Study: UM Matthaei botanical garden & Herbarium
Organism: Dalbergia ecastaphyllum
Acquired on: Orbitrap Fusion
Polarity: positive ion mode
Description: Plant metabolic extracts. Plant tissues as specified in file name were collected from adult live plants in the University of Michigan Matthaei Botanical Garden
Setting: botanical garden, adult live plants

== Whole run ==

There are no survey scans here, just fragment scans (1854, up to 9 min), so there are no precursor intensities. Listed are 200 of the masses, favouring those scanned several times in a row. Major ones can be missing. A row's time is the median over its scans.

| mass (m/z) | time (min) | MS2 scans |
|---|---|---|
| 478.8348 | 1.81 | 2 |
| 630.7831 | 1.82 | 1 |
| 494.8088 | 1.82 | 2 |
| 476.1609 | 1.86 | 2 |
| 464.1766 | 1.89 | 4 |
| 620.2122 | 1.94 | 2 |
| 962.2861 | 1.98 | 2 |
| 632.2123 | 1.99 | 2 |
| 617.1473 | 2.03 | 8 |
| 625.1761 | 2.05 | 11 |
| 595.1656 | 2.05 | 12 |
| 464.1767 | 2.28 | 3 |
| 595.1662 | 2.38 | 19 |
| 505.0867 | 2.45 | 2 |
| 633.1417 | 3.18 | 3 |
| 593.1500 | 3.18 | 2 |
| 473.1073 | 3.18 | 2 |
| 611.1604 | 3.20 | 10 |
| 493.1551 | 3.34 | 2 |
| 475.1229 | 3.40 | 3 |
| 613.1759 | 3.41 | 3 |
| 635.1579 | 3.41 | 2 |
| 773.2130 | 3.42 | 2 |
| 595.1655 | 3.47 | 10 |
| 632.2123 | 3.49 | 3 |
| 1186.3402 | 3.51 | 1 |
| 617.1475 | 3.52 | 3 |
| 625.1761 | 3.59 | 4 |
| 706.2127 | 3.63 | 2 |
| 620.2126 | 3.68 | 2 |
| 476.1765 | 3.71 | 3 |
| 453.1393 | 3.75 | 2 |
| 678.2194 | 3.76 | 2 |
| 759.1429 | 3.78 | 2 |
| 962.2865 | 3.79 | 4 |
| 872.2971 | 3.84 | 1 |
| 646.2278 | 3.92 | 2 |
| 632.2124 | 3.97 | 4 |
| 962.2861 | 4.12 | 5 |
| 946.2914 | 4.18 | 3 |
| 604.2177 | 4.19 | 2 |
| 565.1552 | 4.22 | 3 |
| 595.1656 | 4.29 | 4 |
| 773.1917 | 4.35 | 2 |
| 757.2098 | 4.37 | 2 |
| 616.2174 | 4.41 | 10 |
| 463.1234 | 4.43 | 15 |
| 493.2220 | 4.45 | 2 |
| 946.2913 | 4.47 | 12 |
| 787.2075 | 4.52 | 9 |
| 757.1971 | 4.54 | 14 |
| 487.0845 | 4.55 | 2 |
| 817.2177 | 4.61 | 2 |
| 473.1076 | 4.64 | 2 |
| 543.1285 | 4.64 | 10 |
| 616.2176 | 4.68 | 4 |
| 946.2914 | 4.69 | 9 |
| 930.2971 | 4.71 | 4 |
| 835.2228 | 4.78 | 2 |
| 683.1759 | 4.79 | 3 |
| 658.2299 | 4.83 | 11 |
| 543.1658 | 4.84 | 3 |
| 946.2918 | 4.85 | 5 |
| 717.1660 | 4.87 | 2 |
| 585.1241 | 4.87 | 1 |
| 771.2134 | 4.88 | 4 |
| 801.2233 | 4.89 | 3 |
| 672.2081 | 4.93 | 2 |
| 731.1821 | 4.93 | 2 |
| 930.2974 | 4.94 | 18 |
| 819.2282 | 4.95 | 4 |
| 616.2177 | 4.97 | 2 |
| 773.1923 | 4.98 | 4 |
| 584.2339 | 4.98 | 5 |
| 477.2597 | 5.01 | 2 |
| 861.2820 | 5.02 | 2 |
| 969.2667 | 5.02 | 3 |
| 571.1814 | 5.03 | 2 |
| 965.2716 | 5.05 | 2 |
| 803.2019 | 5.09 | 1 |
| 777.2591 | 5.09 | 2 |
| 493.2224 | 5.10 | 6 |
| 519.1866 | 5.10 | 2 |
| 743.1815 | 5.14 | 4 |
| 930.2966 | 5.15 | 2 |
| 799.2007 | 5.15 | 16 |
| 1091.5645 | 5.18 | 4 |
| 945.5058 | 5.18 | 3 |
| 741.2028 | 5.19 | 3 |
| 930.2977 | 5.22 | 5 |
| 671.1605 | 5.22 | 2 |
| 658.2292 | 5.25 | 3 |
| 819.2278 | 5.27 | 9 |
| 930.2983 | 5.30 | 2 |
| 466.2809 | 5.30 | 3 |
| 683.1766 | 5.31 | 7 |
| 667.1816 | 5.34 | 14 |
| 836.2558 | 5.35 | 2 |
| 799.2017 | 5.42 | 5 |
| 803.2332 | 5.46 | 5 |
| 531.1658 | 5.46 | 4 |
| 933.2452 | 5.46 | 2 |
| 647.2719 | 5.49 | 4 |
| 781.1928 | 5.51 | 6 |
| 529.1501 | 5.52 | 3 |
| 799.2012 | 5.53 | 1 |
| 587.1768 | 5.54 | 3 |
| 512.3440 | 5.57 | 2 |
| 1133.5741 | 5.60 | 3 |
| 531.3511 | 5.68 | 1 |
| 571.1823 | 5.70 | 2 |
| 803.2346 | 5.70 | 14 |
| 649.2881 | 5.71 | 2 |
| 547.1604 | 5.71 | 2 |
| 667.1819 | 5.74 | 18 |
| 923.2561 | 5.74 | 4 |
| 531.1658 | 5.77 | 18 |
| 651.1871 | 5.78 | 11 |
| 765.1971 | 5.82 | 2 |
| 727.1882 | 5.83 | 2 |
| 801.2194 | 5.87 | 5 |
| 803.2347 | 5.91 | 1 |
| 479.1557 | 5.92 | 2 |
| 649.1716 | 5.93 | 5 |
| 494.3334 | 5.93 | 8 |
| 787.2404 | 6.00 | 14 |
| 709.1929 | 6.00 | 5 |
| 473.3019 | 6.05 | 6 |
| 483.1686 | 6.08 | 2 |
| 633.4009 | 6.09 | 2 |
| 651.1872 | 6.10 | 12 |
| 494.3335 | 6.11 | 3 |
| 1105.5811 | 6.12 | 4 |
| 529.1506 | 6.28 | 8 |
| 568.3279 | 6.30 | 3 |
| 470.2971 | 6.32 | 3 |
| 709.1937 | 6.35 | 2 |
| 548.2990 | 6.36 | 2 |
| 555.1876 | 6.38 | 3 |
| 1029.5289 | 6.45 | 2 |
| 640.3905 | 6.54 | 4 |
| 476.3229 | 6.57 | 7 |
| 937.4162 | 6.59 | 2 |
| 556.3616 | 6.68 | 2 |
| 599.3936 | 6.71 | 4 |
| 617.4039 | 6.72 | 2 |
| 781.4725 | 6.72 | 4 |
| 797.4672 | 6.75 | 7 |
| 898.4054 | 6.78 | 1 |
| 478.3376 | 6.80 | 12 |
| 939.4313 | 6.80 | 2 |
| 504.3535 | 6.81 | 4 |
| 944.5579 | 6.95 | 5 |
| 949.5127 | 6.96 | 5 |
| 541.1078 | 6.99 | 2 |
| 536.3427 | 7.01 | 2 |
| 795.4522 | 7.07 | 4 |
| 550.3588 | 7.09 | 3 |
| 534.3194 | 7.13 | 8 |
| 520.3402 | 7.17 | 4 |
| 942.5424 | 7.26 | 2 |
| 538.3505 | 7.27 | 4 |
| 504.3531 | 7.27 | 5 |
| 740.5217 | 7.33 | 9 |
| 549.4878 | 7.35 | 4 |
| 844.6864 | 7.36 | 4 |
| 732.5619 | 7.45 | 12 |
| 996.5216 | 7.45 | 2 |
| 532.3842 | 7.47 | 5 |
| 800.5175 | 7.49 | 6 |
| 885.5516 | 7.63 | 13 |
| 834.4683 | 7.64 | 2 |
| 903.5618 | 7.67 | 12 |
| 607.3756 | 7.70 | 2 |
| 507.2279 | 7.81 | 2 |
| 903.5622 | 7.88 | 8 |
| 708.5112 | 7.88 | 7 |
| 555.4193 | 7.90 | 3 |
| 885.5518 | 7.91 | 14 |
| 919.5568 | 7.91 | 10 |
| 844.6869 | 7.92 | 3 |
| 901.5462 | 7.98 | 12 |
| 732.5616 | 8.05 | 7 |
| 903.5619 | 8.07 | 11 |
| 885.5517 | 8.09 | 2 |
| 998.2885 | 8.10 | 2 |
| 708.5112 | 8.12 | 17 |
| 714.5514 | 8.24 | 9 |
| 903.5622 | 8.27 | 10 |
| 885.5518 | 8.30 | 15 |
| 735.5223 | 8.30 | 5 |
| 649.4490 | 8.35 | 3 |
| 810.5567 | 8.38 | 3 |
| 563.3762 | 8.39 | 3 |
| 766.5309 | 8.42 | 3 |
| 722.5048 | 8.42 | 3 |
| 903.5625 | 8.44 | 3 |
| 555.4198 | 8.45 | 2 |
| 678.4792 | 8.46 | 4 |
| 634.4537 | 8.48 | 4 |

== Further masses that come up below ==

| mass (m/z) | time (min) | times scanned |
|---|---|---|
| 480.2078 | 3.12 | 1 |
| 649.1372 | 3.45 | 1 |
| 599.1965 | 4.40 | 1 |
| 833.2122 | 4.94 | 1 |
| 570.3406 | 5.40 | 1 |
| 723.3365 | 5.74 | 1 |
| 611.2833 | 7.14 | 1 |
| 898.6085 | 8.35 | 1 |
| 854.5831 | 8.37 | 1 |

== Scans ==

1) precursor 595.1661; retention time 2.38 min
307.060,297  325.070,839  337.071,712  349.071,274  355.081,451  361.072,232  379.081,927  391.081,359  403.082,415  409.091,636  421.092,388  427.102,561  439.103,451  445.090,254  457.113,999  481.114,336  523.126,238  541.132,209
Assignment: Level 2: Vicenin 2 | C27H30O15 | [M+H]+ | O=c1cc(-c2ccc(O)cc2)oc2c(C3OC(CO)C(O)C(O)C3O)c(O)c(C3OC(CO)C(O)C(O)C3O)c(O)c12.
Annotated peaks:
- m/z 481.114 C25H21O10+
- m/z 457.113 C23H21O10+
- m/z 427.102 C22H19O9+
- m/z 355.081 C19H15O7+
- m/z 337.071 C19H13O6+
- m/z 325.070 C18H13O6+
- m/z 307.060 C18H11O5+

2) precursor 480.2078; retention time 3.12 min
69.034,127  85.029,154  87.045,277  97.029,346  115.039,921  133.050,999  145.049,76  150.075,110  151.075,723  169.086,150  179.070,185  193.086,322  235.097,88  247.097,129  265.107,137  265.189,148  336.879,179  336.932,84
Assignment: Tentatively COc1cc(CCOC2OC(COC3OCC(O)(CO)C3O)C(O)C(O)C2O)ccc1O or a related isomer (C20H30O12, [M+NH4]+). Confidence 0.51.
Annotated peaks:
- m/z 247.097 C14H15O4+
- m/z 235.097 C13H15O4+
- m/z 193.086 C11H13O3+
- m/z 179.070 C10H11O3+
- m/z 169.086 C9H13O3+
- m/z 151.075 C9H11O2+
- m/z 150.075 C5H12NO4+
- m/z 145.049 C6H9O4+
- m/z 133.050 C5H9O4+
- m/z 115.039 C5H7O3+
- m/z 97.029 C5H5O2+
- m/z 87.045 C4H7O2+
- m/z 85.029 C4H5O2+
- m/z 69.034 C4H5O+
Possible structures for C20H30O12 [M+NH4]+ (probability):
- COc1cc(CCOC2OC(COC3OCC(O)(CO)C3O)C(O)C(O)C2O)ccc1O (14%)
- COc1cc(CCO)ccc1OC1OC(COC2OCC(O)(CO)C2O)C(O)C(O)C1O (5%)
- none of these (81%)

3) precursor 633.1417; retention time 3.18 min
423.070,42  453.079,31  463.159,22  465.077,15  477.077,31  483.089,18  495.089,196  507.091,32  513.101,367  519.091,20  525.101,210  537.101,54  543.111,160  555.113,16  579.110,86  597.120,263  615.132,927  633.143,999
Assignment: Luteolin 6-C-glucoside 8-C-arabinoside, O=c1cc(-c2ccc(O)c(O)c2)oc2c(C3OC(CO)C(O)C(O)C3O)c(O)c(C3OC(CO)C(O)C(O)C3O)c(O)c12 or a close isomer (C27H30O16, [M+Na]+). Confidence 0.91. Likely class: Flavonoids.
Annotated peaks:
- m/z 633.143 precursor
- m/z 615.132 C27H28NaO15+ loss of H2O
- m/z 543.111 C24H24NaO13+ loss of C3H6O3
- m/z 525.101 C24H22NaO12+
- m/z 513.101 C23H22NaO12+
- m/z 495.089 C23H20NaO11+
Possible structures for C27H30O16 [M+Na]+ (probability):
- Luteolin 6-C-glucoside 8-C-arabinoside, O=c1cc(-c2ccc(O)c(O)c2)oc2c(C3OC(CO)C(O)C(O)C3O)c(O)c(C3OC(CO)C(O)C(O)C3O)c(O)c12 (29%)
- none of these (71%)

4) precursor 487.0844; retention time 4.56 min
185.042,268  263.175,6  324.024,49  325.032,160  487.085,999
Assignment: Tentatively Hyperoside, O=c1c(OC2OC(CO)C(O)C(O)C2O)c(-c2ccc(O)c(O)c2)oc2cc(O)cc(O)c12 or a related isomer (C21H20O12, [M+Na]+). Confidence 0.65.
Annotated peaks:
- m/z 487.085 precursor
- m/z 325.032 C15H10NaO7+
- m/z 324.024 C15H9NaO7+•
- m/z 185.042 C6H10NaO5+

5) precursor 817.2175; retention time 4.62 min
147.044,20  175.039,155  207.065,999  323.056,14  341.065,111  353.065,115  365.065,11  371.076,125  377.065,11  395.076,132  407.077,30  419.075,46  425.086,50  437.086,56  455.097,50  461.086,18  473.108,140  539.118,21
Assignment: Tentatively COc1cc(C=CC(=O)OC2C(c3c(O)c(C4OC(CO)C(O)C(O)C4O)c4oc(-c5ccc(O)c(O)c5)cc(=O)c4c3O)OC(CO)C(O)C2O)cc(OC)c1O or a related isomer (C38H40O20, [M+H]+). Confidence 0.52.
Annotated peaks:
- m/z 473.108 C23H21O11+
- m/z 455.097 C23H19O10+
- m/z 437.086 C23H17O9+
- m/z 425.086 C22H17O9+
- m/z 419.075 C23H15O8+
- m/z 395.076 C21H15O8+
- m/z 371.076 C19H15O8+
- m/z 353.065 C19H13O7+
- m/z 341.065 C18H13O7+
- m/z 207.065 C11H11O4+
- m/z 175.039 C10H7O3+
Possible structures for C38H40O20 [M+H]+ (probability):
- COc1cc(C=CC(=O)OC2C(c3c(O)c(C4OC(CO)C(O)C(O)C4O)c4oc(-c5ccc(O)c(O)c5)cc(=O)c4c3O)OC(CO)C(O)C2O)cc(OC)c1O (35%)
- COc1cc(C=CC(=O)OC2C(c3c(O)c(C4OC(CO)C(O)C(O)C4O)c(O)c4c(=O)cc(-c5ccc(O)c(O)c5)oc34)OC(CO)C(O)C2O)cc(OC)c1O (23%)
- none of these (42%)

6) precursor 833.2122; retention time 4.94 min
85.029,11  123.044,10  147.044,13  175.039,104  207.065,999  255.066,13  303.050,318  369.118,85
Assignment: Tentatively Quercetin 3-(6'''-sinapylglucosyl)(1->2)-galactoside, COc1cc(C=CC(=O)OCC2OC(OC3C(Oc4c(-c5ccc(O)c(O)c5)oc5cc(O)cc(O)c5c4=O)OC(CO)C(O)C3O)C(O)C(O)C2O)cc(OC)c1O or a related isomer (C38H40O21, [M+H]+). Confidence 0.53.
Annotated peaks:
- m/z 369.118 C17H21O9+
- m/z 303.050 C15H11O7+
- m/z 207.065 C11H11O4+
- m/z 175.039 C10H7O3+
Possible structures for C38H40O21 [M+H]+ (probability):
- Quercetin 3-(6'''-sinapylglucosyl)(1->2)-galactoside, COc1cc(C=CC(=O)OCC2OC(OC3C(Oc4c(-c5ccc(O)c(O)c5)oc5cc(O)cc(O)c5c4=O)OC(CO)C(O)C3O)C(O)C(O)C2O)cc(OC)c1O (22%)
- COc1cc(C=CC(=O)OC2C(OC3C(Oc4c(-c5ccc(O)c(O)c5)oc5cc(O)cc(O)c5c4=O)OC(CO)C(O)C3O)OC(CO)C(O)C2O)cc(OC)c1O (in silico) (4%)
- COc1cc(C=CC(=O)OCC2OC(Oc3c(-c4ccc(O)c(O)c4)oc4cc(O)cc(O)c4c3=O)C(OC3OC(CO)C(O)C(O)C3O)C(O)C2O)cc(OC)c1O (in silico) (4%)
- none of these (70%)

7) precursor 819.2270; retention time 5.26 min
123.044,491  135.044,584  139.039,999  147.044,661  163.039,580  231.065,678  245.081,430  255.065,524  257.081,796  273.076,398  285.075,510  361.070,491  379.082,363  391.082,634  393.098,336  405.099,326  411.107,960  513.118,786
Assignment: Tentatively Oc1ccc(C2Oc3c4c(c(C5c6ccc(O)cc6OC(c6ccc(O)c(O)c6)C5O)c(O)c3C(c3ccc(O)cc3O)C2O)OC(c2ccc(O)c(O)c2)C(O)C4)cc1 or a related isomer (C45H38O15, [M+H]+). Confidence 0.52.
Annotated peaks:
- m/z 513.118 C29H21O9+
- m/z 411.107 C22H19O8+
- m/z 393.098 C22H17O7+
- m/z 391.082 C22H15O7+
- m/z 379.082 C21H15O7+
- m/z 361.070 C21H13O6+
- m/z 285.075 C16H13O5+
- m/z 273.076 C15H13O5+
- m/z 257.081 C15H13O4+
- m/z 255.065 C15H11O4+
- m/z 245.081 C14H13O4+
- m/z 231.065 C13H11O4+
- m/z 163.039 C9H7O3+
- m/z 147.044 C9H7O2+
- m/z 139.039 C7H7O3+
- m/z 135.044 C8H7O2+
- m/z 123.044 C7H7O2+

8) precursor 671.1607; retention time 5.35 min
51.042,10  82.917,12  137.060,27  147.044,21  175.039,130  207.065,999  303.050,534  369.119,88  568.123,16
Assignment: Tentatively COc1cc(C=CC(=O)OCC2OC(Oc3c(-c4ccc(O)c(O)c4)oc4cc(O)cc(O)c4c3=O)C(O)C(O)C2O)cc(OC)c1O or a related isomer (C32H30O16, [M+H]+). Confidence 0.52.
Annotated peaks:
- m/z 369.119 C17H21O9+
- m/z 303.050 C15H11O7+
- m/z 207.065 C11H11O4+
- m/z 175.039 C10H7O3+
Possible structures for C32H30O16 [M+H]+ (probability):
- COc1cc(C=CC(=O)OCC2OC(Oc3c(-c4ccc(O)c(O)c4)oc4cc(O)cc(O)c4c3=O)C(O)C(O)C2O)cc(OC)c1O (28%)
- COc1cc(C=CC(=O)OCC2OC(Oc3cc(O)c4c(=O)c(O)c(-c5ccc(O)c(O)c5)oc4c3)C(O)C(O)C2O)cc(OC)c1O (in silico) (7%)
- COc1cc(C=CC(=O)OCC2OC(Oc3cc4oc(-c5ccc(O)c(O)c5)cc(=O)c4c(O)c3O)C(O)C(O)C2O)cc(OC)c1O (in silico) (4%)
- none of these (61%)

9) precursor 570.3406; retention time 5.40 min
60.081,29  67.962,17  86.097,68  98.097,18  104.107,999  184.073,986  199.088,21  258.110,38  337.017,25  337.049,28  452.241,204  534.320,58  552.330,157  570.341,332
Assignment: Tentatively the lipid LPC 18:1;O3 (C26H52NO10P, [M+H]+). Confidence 0.95.
Annotated peaks:
- m/z 570.341 precursor
- m/z 552.330 C26H51NO9P+ loss of H2O
- m/z 534.320 C26H49NO8P+ loss of 2 H2O
- m/z 452.241 C20H39NO8P+
- m/z 184.073 C5H15NO4P+
- m/z 104.107 C5H14NO+
- m/z 86.097 C5H12N+

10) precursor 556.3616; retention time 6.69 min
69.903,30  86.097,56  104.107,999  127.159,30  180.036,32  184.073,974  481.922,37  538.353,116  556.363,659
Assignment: Tentatively the lipid LPC 18:0;O2 (C26H54NO9P, [M+H]+). Confidence 0.79.
Annotated peaks:
- m/z 556.363 precursor
- m/z 184.073 C5H15NO4P+
- m/z 104.107 C5H14NO+
- m/z 86.097 C5H12N+

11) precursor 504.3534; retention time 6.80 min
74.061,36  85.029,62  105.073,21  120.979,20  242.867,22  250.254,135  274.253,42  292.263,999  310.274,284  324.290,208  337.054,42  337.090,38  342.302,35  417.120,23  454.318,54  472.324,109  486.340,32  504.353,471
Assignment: Likely the lipid HexCer 20:1;O2 (C26H49NO8, [M+H]+). Confidence 0.76.
Annotated peaks:
- m/z 504.353 precursor
- m/z 454.318 C25H44NO6+
- m/z 324.290 C20H38NO2+
- m/z 310.274 C19H36NO2+
- m/z 292.263 C19H34NO+
- m/z 274.253 C19H32N+
- m/z 250.254 C17H32N+
- m/z 85.029 C4H5O2+

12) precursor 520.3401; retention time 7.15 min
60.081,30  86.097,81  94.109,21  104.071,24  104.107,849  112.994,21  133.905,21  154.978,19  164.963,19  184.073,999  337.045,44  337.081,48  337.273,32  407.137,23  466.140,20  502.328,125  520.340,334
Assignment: lysophosphatidylcholine; LPC 18:2; C26H50NO7P; [M+H]+.
Annotated peaks:
- m/z 520.340 precursor
- m/z 502.328 C26H49NO6P+ loss of H2O
- m/z 184.073 C5H15NO4P+
- m/z 104.107 C5H14NO+
- m/z 86.097 C5H12N+

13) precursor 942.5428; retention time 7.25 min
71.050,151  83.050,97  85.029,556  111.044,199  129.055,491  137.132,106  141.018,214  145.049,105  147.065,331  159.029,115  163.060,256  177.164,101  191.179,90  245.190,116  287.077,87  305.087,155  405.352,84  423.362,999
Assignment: Tentatively CC1OC(OC2C(OC3C(OC4CCC5(C)C(CCC6(C)C5CC=C5C7CC(C)(C)CC(=O)C7(C)CCC56C)C4(C)C)OC(C(=O)O)C(O)C3O)OC(CO)C(O)C2O)C(O)C(O)C1O or a related isomer (C48H76O17, [M+NH4]+). Confidence 0.52.
Annotated peaks:
- m/z 423.362 C30H47O+
- m/z 405.352 C30H45+
- m/z 305.087 C12H17O9+
- m/z 287.077 C12H15O8+
- m/z 245.190 C17H25O+
- m/z 191.179 C14H23+
- m/z 177.164 C13H21+
- m/z 163.060 C6H11O5+
- m/z 159.029 C6H7O5+
- m/z 147.065 C6H11O4+
- m/z 145.049 C6H9O4+
- m/z 141.018 C6H5O4+
- m/z 137.132 C10H17+
- m/z 129.055 C6H9O3+
- m/z 111.044 C6H7O2+
- m/z 85.029 C4H5O2+
- m/z 83.050 C5H7O+
- m/z 71.050 C4H7O+
Possible structures for C48H76O17 [M+NH4]+ (probability):
- CC1OC(OC2C(OC3C(OC4CCC5(C)C(CCC6(C)C5CC=C5C7CC(C)(C)CC(=O)C7(C)CCC56C)C4(C)C)OC(C(=O)O)C(O)C3O)OC(CO)C(O)C2O)C(O)C(O)C1O (35%)
- none of these (65%)

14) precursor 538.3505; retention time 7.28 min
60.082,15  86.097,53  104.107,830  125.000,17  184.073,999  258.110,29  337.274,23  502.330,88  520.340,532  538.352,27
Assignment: Lipid LPC 18:1;O (C26H52NO8P, [M+H]+); chains and positions are not fixed. Confidence 0.90.
Annotated peaks:
- m/z 538.352 precursor
- m/z 520.340 C26H51NO7P+ loss of H2O
- m/z 502.330 C26H49NO6P+ loss of 2 H2O
- m/z 184.073 C5H15NO4P+
- m/z 104.107 C5H14NO+
- m/z 86.097 C5H12N+

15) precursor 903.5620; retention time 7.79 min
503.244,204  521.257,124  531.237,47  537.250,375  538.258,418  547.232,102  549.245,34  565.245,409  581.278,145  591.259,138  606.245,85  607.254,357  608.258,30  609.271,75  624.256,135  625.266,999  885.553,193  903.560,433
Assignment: Tentatively C=Cc1c(C)c2cc3nc(c4c5nc(cc6[nH]c(cc1[nH]2)c(C)c6CC)C(C)=C5C(=O)OC4(O)C(=O)OC)C(CCC(=O)OCC=C(C)CCCC(C)CCCC(C)CCCC(C)C)C3C or a related isomer (C55H74N4O7, [M+H]+). Confidence 0.63.
Annotated peaks:
- m/z 903.560 precursor
- m/z 885.553 C55H73N4O6+ loss of H2O
- m/z 625.266 C35H37N4O7+
- m/z 624.256 C35H36N4O7+•
- m/z 609.271 C35H37N4O6+
- m/z 607.254 C35H35N4O6+
- m/z 591.259 C35H35N4O5+
- m/z 565.245 C33H33N4O5+
- m/z 547.232 C30H33N3O7+•
- m/z 537.250 C32H33N4O4+
- m/z 531.237 C32H35O7+
- m/z 521.257 C34H35NO4+•

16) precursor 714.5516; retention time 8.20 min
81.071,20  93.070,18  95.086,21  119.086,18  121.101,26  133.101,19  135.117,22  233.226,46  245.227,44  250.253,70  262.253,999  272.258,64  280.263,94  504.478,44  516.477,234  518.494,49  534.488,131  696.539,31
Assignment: Tentatively the lipid HexCer 34:2;O3 (C40H75NO9, [M+H]+). Confidence 0.63.
Annotated peaks:
- m/z 534.488 C34H64NO3+
- m/z 518.494 C34H64NO2+
- m/z 516.477 C34H62NO2+
- m/z 504.478 C33H62NO2+
- m/z 280.263 C18H34NO+
- m/z 272.258 C16H34NO2+
- m/z 262.253 C18H32N+
- m/z 250.253 C17H32N+
- m/z 245.227 C18H29+
- m/z 233.226 C17H29+

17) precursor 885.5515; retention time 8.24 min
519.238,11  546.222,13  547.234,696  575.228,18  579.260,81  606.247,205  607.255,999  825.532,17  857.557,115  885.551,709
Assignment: Tentatively Pheophytin-b, C=Cc1c(C)c2cc3nc(c4c5[nH]c(cc6nc(cc1[nH]2)C(C=O)=C6CC)c(C)c5C(=O)C4C(=O)OC)C(CCC(=O)OCC=C(C)CCCC(C)CCCC(C)CCCC(C)C)C3C or a related isomer (C55H72N4O6, [M+H]+). Confidence 0.67. Likely class: Tetrapyrroles and derivatives.
Annotated peaks:
- m/z 885.551 precursor
- m/z 857.557 C54H73N4O5+ loss of CO
- m/z 607.255 C35H35N4O6+
- m/z 606.247 C35H34N4O6+•
- m/z 579.260 C34H35N4O5+
- m/z 547.234 C33H31N4O4+

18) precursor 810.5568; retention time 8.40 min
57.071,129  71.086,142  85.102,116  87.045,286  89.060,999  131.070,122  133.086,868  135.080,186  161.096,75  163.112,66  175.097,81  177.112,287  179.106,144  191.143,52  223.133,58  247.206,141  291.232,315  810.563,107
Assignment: Tentatively CCCCCCCCCc1ccc(OCCOCCOCCOCCOCCOCCOCCOCCOCCOCCOCCOCCOCCO)cc1 or a related isomer (C41H76O14, [M+NH4]+). Confidence 0.52.
Annotated peaks:
- m/z 810.563 precursor
- m/z 291.232 C19H31O2+
- m/z 247.206 C17H27O+
- m/z 223.133 C13H19O3+
- m/z 191.143 C13H19O+
- m/z 179.106 C11H15O2+
- m/z 177.112 C8H17O4+
- m/z 175.097 C8H15O4+
- m/z 163.112 C11H15O+
- m/z 161.096 C11H13O+
- m/z 135.080 C9H11O+
- m/z 133.086 C6H13O3+
- m/z 131.070 C6H11O3+
- m/z 89.060 C4H9O2+
- m/z 87.045 C4H7O2+
- m/z 85.102 C6H13+
- m/z 71.086 C5H11+
- m/z 57.071 C4H9+
Possible structures for C41H76O14 [M+NH4]+ (probability):
- CCCCCCCCCc1ccc(OCCOCCOCCOCCOCCOCCOCCOCCOCCOCCOCCOCCOCCO)cc1 (23%)
- CCCCCCC(C)(C)c1ccc(OCCOCCOCCOCCOCCOCCOCCOCCOCCOCCOCCOCCOCCO)cc1 (5%)
- CCC(C)CCC(CC)c1ccc(OCCOCCOCCOCCOCCOCCOCCOCCOCCOCCOCCOCCOCCO)cc1 (5%)
- CCCCCC(C)(CC)c1ccc(OCCOCCOCCOCCOCCOCCOCCOCCOCCOCCOCCOCCOCCO)cc1 (3%)
- none of these (64%)

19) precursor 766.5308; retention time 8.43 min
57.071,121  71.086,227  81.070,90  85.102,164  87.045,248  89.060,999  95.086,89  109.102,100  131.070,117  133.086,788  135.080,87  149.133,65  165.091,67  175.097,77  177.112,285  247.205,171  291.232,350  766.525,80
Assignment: Tentatively CCCCCCCCCc1ccc(OCCOCCOCCOCCOCCOCCOCCOCCOCCOCCOCCOCCO)cc1 or a related isomer (C39H72O13, [M+NH4]+). Confidence 0.52.
Annotated peaks:
- m/z 766.525 precursor
- m/z 291.232 C19H31O2+
- m/z 247.205 C17H27O+
- m/z 177.112 C8H17O4+
- m/z 175.097 C8H15O4+
- m/z 165.091 C10H13O2+
- m/z 149.133 C11H17+
- m/z 135.080 C9H11O+
- m/z 133.086 C6H13O3+
- m/z 131.070 C6H11O3+
- m/z 109.102 C8H13+
- m/z 95.086 C7H11+
- m/z 89.060 C4H9O2+
- m/z 87.045 C4H7O2+
- m/z 85.102 C6H13+
- m/z 81.070 C6H9+
- m/z 71.086 C5H11+
- m/z 57.071 C4H9+
Possible structures for C39H72O13 [M+NH4]+ (probability):
- CCCCCCCCCc1ccc(OCCOCCOCCOCCOCCOCCOCCOCCOCCOCCOCCOCCO)cc1 (33%)
- CCCCCCC(C)(C)c1ccc(OCCOCCOCCOCCOCCOCCOCCOCCOCCOCCOCCOCCO)cc1 (4%)
- none of these (63%)

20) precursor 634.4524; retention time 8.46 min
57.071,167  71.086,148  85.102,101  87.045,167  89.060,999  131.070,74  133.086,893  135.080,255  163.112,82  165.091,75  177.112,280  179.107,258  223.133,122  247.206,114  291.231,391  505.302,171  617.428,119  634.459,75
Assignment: Neutral formula C33H60O10 ([M+NH4]+); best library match Nonoxynol-9, SMILES CCCCCCCCCc1ccc(OCCOCCOCCOCCOCCOCCOCCOCCOCCO)cc1.
Annotated peaks:
- m/z 634.459 precursor
- m/z 617.428 C33H61O10+ loss of NH3
- m/z 291.231 C19H31O2+
- m/z 247.206 C17H27O+
- m/z 177.112 C8H17O4+
- m/z 165.091 C10H13O2+
- m/z 163.112 C11H15O+
- m/z 135.080 C9H11O+
- m/z 133.086 C6H13O3+
- m/z 131.070 C6H11O3+
- m/z 89.060 C4H9O2+
- m/z 87.045 C4H7O2+
- m/z 85.102 C6H13+
- m/z 71.086 C5H11+
- m/z 57.071 C4H9+

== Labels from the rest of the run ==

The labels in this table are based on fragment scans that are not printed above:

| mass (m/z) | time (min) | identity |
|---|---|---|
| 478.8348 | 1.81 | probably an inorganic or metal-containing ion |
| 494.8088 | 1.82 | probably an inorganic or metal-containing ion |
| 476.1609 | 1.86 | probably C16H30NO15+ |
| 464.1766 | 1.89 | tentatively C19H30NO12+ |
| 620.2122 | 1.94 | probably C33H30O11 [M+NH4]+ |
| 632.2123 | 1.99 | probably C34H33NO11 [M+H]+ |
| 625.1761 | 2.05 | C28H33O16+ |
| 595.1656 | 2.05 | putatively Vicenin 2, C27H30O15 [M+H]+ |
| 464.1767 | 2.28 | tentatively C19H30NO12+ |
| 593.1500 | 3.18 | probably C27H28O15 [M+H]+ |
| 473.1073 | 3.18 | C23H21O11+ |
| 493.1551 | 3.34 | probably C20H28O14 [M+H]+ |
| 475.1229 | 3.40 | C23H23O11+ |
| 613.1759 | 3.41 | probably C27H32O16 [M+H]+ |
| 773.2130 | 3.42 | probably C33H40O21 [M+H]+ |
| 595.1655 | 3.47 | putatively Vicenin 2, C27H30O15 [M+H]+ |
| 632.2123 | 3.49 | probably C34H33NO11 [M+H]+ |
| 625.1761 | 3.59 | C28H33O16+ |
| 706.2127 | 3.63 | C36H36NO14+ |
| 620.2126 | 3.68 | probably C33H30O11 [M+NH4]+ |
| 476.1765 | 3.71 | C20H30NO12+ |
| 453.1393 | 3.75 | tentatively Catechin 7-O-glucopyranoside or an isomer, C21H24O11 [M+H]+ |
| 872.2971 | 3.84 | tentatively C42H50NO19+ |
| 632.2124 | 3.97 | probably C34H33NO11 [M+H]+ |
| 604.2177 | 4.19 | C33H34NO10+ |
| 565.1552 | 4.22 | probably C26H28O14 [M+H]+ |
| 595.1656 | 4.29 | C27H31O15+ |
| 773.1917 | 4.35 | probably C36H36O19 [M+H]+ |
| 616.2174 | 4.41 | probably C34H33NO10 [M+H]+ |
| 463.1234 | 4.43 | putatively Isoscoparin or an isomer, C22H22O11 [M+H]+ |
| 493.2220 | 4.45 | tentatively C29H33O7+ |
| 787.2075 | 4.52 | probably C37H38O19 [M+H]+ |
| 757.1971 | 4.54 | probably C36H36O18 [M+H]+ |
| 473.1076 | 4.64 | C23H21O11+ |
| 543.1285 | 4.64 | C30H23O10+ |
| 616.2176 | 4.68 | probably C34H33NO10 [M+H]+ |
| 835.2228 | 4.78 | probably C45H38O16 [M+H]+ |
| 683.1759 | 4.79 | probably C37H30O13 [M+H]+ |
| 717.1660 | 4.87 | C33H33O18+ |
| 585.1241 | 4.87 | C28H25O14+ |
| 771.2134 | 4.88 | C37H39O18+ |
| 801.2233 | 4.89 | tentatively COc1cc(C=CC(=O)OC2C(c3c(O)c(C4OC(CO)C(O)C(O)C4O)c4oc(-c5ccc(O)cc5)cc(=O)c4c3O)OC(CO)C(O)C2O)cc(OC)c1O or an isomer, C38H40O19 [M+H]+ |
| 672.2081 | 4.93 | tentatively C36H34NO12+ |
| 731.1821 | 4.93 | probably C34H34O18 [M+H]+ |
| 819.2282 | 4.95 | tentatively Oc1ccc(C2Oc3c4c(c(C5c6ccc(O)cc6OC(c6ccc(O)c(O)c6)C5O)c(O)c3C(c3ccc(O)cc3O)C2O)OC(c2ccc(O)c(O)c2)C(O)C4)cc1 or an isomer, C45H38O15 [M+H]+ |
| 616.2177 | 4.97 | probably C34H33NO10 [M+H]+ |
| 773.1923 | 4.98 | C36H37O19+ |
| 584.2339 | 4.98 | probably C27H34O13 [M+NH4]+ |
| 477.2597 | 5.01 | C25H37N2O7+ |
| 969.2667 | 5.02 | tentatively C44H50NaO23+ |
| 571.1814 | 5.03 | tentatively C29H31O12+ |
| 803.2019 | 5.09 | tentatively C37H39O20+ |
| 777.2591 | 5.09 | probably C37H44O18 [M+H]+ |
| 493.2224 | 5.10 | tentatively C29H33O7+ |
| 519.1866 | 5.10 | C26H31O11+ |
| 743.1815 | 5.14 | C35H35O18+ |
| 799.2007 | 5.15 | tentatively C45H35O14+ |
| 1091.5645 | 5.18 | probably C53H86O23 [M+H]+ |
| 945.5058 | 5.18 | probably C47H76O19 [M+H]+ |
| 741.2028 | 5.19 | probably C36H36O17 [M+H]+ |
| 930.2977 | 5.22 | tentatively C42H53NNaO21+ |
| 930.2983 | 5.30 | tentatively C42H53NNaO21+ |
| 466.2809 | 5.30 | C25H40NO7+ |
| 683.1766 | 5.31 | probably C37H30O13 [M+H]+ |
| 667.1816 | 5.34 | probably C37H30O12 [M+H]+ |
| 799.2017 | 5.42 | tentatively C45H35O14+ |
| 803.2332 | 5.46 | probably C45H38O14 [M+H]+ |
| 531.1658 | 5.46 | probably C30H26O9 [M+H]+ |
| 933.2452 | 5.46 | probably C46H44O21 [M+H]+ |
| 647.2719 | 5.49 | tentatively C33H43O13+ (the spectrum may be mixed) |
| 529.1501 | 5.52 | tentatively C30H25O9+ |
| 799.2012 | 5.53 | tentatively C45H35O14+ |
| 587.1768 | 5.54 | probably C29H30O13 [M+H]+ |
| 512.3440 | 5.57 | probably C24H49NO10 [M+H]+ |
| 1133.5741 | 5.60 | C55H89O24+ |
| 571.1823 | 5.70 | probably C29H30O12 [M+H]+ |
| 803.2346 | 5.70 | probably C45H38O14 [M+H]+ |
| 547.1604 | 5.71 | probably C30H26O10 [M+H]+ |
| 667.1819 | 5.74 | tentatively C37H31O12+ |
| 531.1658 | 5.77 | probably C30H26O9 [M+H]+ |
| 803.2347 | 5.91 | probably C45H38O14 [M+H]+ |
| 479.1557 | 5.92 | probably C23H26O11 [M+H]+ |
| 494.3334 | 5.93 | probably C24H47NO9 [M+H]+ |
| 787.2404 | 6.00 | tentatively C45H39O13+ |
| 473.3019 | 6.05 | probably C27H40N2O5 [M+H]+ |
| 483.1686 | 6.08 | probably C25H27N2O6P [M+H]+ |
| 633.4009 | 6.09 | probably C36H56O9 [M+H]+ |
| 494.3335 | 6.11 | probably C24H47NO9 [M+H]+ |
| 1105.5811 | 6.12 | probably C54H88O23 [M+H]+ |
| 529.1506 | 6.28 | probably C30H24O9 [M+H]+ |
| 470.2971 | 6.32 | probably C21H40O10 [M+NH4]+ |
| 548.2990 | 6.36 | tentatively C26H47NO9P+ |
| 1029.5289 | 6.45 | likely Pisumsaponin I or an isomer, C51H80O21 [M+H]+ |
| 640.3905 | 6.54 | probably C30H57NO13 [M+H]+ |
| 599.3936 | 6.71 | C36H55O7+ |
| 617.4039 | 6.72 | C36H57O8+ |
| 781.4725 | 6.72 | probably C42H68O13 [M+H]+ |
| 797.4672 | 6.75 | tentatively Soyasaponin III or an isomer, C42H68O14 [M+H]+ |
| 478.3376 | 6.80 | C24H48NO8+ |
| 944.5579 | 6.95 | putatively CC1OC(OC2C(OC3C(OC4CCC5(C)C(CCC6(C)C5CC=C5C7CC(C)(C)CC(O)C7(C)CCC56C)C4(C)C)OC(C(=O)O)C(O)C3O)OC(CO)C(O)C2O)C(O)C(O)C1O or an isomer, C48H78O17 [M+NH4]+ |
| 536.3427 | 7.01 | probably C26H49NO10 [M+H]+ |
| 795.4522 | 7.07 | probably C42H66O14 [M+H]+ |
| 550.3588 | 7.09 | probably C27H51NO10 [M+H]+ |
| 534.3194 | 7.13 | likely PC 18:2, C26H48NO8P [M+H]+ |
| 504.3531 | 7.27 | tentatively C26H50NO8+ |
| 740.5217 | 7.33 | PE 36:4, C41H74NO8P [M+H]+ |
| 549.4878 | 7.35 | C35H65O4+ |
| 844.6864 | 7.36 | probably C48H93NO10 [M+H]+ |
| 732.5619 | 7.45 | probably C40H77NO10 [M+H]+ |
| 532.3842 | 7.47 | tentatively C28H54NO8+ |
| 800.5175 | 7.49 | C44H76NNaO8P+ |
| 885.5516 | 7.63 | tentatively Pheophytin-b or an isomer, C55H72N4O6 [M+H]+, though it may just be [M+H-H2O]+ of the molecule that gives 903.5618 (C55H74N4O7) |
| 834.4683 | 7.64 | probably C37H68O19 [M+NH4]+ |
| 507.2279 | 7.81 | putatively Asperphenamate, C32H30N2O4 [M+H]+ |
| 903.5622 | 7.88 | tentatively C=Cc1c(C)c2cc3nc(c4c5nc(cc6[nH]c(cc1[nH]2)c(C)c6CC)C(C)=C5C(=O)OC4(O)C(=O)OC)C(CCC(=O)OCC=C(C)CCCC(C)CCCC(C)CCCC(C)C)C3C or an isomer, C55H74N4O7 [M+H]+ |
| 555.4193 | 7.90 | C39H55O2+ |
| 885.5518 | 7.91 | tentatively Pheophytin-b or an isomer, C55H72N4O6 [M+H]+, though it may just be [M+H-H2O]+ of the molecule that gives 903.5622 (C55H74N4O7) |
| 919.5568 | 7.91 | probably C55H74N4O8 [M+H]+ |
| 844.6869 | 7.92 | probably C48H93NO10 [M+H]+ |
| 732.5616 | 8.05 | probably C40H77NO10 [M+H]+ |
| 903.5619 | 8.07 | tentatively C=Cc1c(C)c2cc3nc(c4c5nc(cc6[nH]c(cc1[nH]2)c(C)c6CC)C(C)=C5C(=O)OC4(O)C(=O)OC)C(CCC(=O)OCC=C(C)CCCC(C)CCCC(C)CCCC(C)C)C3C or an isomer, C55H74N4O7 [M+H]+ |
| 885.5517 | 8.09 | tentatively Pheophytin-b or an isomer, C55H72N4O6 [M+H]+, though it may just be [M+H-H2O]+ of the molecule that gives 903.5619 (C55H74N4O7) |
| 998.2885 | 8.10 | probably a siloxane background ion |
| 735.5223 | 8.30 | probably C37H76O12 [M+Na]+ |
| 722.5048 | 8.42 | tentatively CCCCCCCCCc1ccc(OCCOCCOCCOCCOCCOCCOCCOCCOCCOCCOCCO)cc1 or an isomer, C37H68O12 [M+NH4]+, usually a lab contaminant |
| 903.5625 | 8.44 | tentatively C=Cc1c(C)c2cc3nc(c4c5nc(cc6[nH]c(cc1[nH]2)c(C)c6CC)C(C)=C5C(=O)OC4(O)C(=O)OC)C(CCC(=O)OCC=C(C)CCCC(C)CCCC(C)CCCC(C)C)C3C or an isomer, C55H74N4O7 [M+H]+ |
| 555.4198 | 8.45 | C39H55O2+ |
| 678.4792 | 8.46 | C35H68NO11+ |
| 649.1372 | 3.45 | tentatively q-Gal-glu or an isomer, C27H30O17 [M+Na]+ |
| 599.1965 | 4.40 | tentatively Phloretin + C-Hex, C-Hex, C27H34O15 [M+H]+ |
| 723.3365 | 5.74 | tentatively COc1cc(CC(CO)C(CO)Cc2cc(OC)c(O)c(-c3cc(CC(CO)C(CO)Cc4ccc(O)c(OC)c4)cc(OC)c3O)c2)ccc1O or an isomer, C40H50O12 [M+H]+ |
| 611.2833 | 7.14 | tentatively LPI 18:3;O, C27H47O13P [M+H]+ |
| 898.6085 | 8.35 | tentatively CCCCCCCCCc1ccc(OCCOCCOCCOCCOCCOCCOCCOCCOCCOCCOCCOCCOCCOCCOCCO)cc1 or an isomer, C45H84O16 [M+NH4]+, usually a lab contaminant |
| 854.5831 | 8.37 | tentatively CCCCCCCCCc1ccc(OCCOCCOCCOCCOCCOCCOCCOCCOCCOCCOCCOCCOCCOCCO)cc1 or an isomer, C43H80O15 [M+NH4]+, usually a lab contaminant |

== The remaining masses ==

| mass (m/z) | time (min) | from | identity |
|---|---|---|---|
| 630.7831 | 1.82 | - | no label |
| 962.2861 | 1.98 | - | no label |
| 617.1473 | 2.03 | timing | probably [M+Na]+ of the molecule that gives 595.1656 (putatively Vicenin 2) |
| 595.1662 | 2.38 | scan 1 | putatively Vicenin 2, C27H30O15 [M+H]+ |
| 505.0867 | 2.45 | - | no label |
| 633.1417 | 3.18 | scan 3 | Luteolin 6-C-glucoside 8-C-arabinoside or an isomer, C27H30O16 [M+Na]+ |
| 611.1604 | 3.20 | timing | probably [M+H]+ of the molecule that gives 633.1417 (Luteolin 6-C-glucoside 8-C-arabinoside or an isomer) |
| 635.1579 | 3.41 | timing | probably [M+Na]+ of the molecule that gives 613.1759 (C27H32O16) |
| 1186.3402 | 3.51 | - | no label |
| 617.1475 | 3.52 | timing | probably [M+Na]+ of the molecule that gives 595.1655 (putatively Vicenin 2) |
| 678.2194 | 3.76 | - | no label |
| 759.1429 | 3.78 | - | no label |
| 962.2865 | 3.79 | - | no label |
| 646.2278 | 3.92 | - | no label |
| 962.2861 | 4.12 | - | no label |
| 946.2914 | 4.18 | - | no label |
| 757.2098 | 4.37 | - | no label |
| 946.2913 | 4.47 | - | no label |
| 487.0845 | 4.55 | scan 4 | tentatively Hyperoside or an isomer, C21H20O12 [M+Na]+ |
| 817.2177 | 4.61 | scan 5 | tentatively COc1cc(C=CC(=O)OC2C(c3c(O)c(C4OC(CO)C(O)C(O)C4O)c4oc(-c5ccc(O)c(O)c5)cc(=O)c4c3O)OC(CO)C(O)C2O)cc(OC)c1O or an isomer, C38H40O20 [M+H]+ |
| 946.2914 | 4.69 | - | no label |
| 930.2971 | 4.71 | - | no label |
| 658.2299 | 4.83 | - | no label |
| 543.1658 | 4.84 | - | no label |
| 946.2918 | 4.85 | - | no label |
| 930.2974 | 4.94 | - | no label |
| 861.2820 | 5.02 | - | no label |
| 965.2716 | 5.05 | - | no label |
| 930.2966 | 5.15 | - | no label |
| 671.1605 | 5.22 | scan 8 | tentatively COc1cc(C=CC(=O)OCC2OC(Oc3c(-c4ccc(O)c(O)c4)oc4cc(O)cc(O)c4c3=O)C(O)C(O)C2O)cc(OC)c1O or an isomer, C32H30O16 [M+H]+ |
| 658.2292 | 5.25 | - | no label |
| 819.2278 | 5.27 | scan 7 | tentatively Oc1ccc(C2Oc3c4c(c(C5c6ccc(O)cc6OC(c6ccc(O)c(O)c6)C5O)c(O)c3C(c3ccc(O)cc3O)C2O)OC(c2ccc(O)c(O)c2)C(O)C4)cc1 or an isomer, C45H38O15 [M+H]+ |
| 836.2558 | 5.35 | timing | probably [M+NH4]+ of the molecule that gives 819.2278 (C45H38O15) |
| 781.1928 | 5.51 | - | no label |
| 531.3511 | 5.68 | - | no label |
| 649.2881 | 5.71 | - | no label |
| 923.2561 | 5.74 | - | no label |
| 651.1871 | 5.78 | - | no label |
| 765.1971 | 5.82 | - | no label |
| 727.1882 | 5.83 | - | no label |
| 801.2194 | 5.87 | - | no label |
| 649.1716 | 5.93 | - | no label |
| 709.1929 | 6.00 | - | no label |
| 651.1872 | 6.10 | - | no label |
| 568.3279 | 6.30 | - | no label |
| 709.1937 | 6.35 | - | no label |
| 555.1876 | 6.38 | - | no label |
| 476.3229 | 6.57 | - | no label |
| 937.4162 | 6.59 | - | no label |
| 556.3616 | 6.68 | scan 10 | tentatively LPC 18:0;O2, C26H54NO9P [M+H]+ |
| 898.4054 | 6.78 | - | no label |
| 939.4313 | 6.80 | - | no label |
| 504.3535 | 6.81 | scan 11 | likely HexCer 20:1;O2, C26H49NO8 [M+H]+ |
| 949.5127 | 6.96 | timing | probably [M+Na]+ of the molecule that gives 944.5579 (C48H78O17) |
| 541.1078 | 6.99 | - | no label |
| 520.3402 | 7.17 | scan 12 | LPC 18:2, C26H50NO7P [M+H]+ |
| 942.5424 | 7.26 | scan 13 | tentatively CC1OC(OC2C(OC3C(OC4CCC5(C)C(CCC6(C)C5CC=C5C7CC(C)(C)CC(=O)C7(C)CCC56C)C4(C)C)OC(C(=O)O)C(O)C3O)OC(CO)C(O)C2O)C(O)C(O)C1O or an isomer, C48H76O17 [M+NH4]+ |
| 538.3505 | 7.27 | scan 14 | LPC 18:1;O, C26H52NO8P [M+H]+ |
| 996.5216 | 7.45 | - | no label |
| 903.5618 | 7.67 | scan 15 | tentatively C=Cc1c(C)c2cc3nc(c4c5nc(cc6[nH]c(cc1[nH]2)c(C)c6CC)C(C)=C5C(=O)OC4(O)C(=O)OC)C(CCC(=O)OCC=C(C)CCCC(C)CCCC(C)CCCC(C)C)C3C or an isomer, C55H74N4O7 [M+H]+ |
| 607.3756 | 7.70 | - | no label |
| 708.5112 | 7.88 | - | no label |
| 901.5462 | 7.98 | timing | probably [M+H-H2O]+ of the molecule that gives 919.5568 (C55H74N4O8) |
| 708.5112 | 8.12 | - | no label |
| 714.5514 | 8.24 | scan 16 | tentatively HexCer 34:2;O3, C40H75NO9 [M+H]+ |
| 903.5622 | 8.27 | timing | probably [M+Na]+ of the molecule that gives 898.6085 (C45H84O16), usually a lab contaminant |
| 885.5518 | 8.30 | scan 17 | tentatively Pheophytin-b or an isomer, C55H72N4O6 [M+H]+ |
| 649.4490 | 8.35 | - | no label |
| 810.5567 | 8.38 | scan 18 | tentatively CCCCCCCCCc1ccc(OCCOCCOCCOCCOCCOCCOCCOCCOCCOCCOCCOCCOCCO)cc1 or an isomer, C41H76O14 [M+NH4]+, usually a lab contaminant |
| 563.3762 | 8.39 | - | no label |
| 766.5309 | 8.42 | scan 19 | tentatively CCCCCCCCCc1ccc(OCCOCCOCCOCCOCCOCCOCCOCCOCCOCCOCCOCCO)cc1 or an isomer, C39H72O13 [M+NH4]+, usually a lab contaminant |
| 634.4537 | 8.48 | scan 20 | putatively Nonoxynol-9, C33H60O10 [M+NH4]+, usually a lab contaminant |
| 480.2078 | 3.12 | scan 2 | tentatively COc1cc(CCOC2OC(COC3OCC(O)(CO)C3O)C(O)C(O)C2O)ccc1O or an isomer, C20H30O12 [M+NH4]+ |
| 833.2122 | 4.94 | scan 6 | tentatively Quercetin 3-(6'''-sinapylglucosyl)(1->2)-galactoside or an isomer, C38H40O21 [M+H]+ |
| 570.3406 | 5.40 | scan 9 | tentatively LPC 18:1;O3, C26H52NO10P [M+H]+ |

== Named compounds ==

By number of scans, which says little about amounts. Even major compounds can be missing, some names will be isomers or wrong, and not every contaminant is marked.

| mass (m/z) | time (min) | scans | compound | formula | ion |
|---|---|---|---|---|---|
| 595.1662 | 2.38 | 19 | putatively Vicenin 2 | C27H30O15 | [M+H]+ |
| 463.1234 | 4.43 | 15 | putatively Isoscoparin or an isomer | C22H22O11 | [M+H]+ |
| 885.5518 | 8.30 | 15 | tentatively Pheophytin-b or an isomer | C55H72N4O6 | [M+H]+ |
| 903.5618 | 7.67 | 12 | tentatively C=Cc1c(C)c2cc3nc(c4c5nc(cc6[nH]c(cc1[nH]2)c(C)c6CC)C(C)=C5C(=O)OC4(O)C(=O)OC)C(CCC(=O)OCC=C(C)CCCC(C)CCCC(C)CCCC(C)C)C3C or an isomer | C55H74N4O7 | [M+H]+ |
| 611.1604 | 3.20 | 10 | Luteolin 6-C-glucoside 8-C-arabinoside or an isomer | C27H30O16 | probably [M+H]+ |
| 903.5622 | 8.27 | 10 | tentatively CCCCCCCCCc1ccc(OCCOCCOCCOCCOCCOCCOCCOCCOCCOCCOCCOCCOCCOCCOCCO)cc1 or an isomer, usually a lab contaminant | C45H84O16 | probably [M+Na]+ |
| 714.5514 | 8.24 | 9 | tentatively HexCer 34:2;O3 | C40H75NO9 | [M+H]+ |
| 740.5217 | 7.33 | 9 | PE 36:4 | C41H74NO8P | [M+H]+ |
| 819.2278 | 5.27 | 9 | tentatively Oc1ccc(C2Oc3c4c(c(C5c6ccc(O)cc6OC(c6ccc(O)c(O)c6)C5O)c(O)c3C(c3ccc(O)cc3O)C2O)OC(c2ccc(O)c(O)c2)C(O)C4)cc1 or an isomer | C45H38O15 | [M+H]+ |
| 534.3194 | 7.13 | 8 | likely PC 18:2 | C26H48NO8P | [M+H]+ |
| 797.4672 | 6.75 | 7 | tentatively Soyasaponin III or an isomer | C42H68O14 | [M+H]+ |
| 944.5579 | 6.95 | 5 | putatively CC1OC(OC2C(OC3C(OC4CCC5(C)C(CCC6(C)C5CC=C5C7CC(C)(C)CC(O)C7(C)CCC56C)C4(C)C)OC(C(=O)O)C(O)C3O)OC(CO)C(O)C2O)C(O)C(O)C1O or an isomer | C48H78O17 | [M+NH4]+ |
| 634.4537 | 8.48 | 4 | putatively Nonoxynol-9, usually a lab contaminant | C33H60O10 | [M+NH4]+ |
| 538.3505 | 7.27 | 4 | LPC 18:1;O | C26H52NO8P | [M+H]+ |
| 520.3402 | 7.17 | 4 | LPC 18:2 | C26H50NO7P | [M+H]+ |
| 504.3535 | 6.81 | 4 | likely HexCer 20:1;O2 | C26H49NO8 | [M+H]+ |
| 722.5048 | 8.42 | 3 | tentatively CCCCCCCCCc1ccc(OCCOCCOCCOCCOCCOCCOCCOCCOCCOCCOCCO)cc1 or an isomer, usually a lab contaminant | C37H68O12 | [M+NH4]+ |
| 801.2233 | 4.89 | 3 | tentatively COc1cc(C=CC(=O)OC2C(c3c(O)c(C4OC(CO)C(O)C(O)C4O)c4oc(-c5ccc(O)cc5)cc(=O)c4c3O)OC(CO)C(O)C2O)cc(OC)c1O or an isomer | C38H40O19 | [M+H]+ |
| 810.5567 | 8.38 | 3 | tentatively CCCCCCCCCc1ccc(OCCOCCOCCOCCOCCOCCOCCOCCOCCOCCOCCOCCOCCO)cc1 or an isomer, usually a lab contaminant | C41H76O14 | [M+NH4]+ |
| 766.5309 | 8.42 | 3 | tentatively CCCCCCCCCc1ccc(OCCOCCOCCOCCOCCOCCOCCOCCOCCOCCOCCOCCO)cc1 or an isomer, usually a lab contaminant | C39H72O13 | [M+NH4]+ |
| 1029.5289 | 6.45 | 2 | likely Pisumsaponin I or an isomer | C51H80O21 | [M+H]+ |
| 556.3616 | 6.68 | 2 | tentatively LPC 18:0;O2 | C26H54NO9P | [M+H]+ |
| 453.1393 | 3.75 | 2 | tentatively Catechin 7-O-glucopyranoside or an isomer | C21H24O11 | [M+H]+ |
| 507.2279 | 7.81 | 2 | putatively Asperphenamate | C32H30N2O4 | [M+H]+ |
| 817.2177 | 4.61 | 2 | tentatively COc1cc(C=CC(=O)OC2C(c3c(O)c(C4OC(CO)C(O)C(O)C4O)c4oc(-c5ccc(O)c(O)c5)cc(=O)c4c3O)OC(CO)C(O)C2O)cc(OC)c1O or an isomer | C38H40O20 | [M+H]+ |
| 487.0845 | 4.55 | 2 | tentatively Hyperoside or an isomer | C21H20O12 | [M+Na]+ |
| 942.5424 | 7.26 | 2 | tentatively CC1OC(OC2C(OC3C(OC4CCC5(C)C(CCC6(C)C5CC=C5C7CC(C)(C)CC(=O)C7(C)CCC56C)C4(C)C)OC(C(=O)O)C(O)C3O)OC(CO)C(O)C2O)C(O)C(O)C1O or an isomer | C48H76O17 | [M+NH4]+ |
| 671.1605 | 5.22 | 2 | tentatively COc1cc(C=CC(=O)OCC2OC(Oc3c(-c4ccc(O)c(O)c4)oc4cc(O)cc(O)c4c3=O)C(O)C(O)C2O)cc(OC)c1O or an isomer | C32H30O16 | [M+H]+ |
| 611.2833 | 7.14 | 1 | tentatively LPI 18:3;O | C27H47O13P | [M+H]+ |
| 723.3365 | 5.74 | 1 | tentatively COc1cc(CC(CO)C(CO)Cc2cc(OC)c(O)c(-c3cc(CC(CO)C(CO)Cc4ccc(O)c(OC)c4)cc(OC)c3O)c2)ccc1O or an isomer | C40H50O12 | [M+H]+ |
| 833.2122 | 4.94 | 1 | tentatively Quercetin 3-(6'''-sinapylglucosyl)(1->2)-galactoside or an isomer | C38H40O21 | [M+H]+ |
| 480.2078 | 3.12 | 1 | tentatively COc1cc(CCOC2OC(COC3OCC(O)(CO)C3O)C(O)C(O)C2O)ccc1O or an isomer | C20H30O12 | [M+NH4]+ |
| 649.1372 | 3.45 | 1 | tentatively q-Gal-glu or an isomer | C27H30O17 | [M+Na]+ |
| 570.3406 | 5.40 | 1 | tentatively LPC 18:1;O3 | C26H52NO10P | [M+H]+ |
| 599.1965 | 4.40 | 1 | tentatively Phloretin + C-Hex, C-Hex | C27H34O15 | [M+H]+ |
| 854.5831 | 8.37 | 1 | tentatively CCCCCCCCCc1ccc(OCCOCCOCCOCCOCCOCCOCCOCCOCCOCCOCCOCCOCCOCCO)cc1 or an isomer, usually a lab contaminant | C43H80O15 | [M+NH4]+ |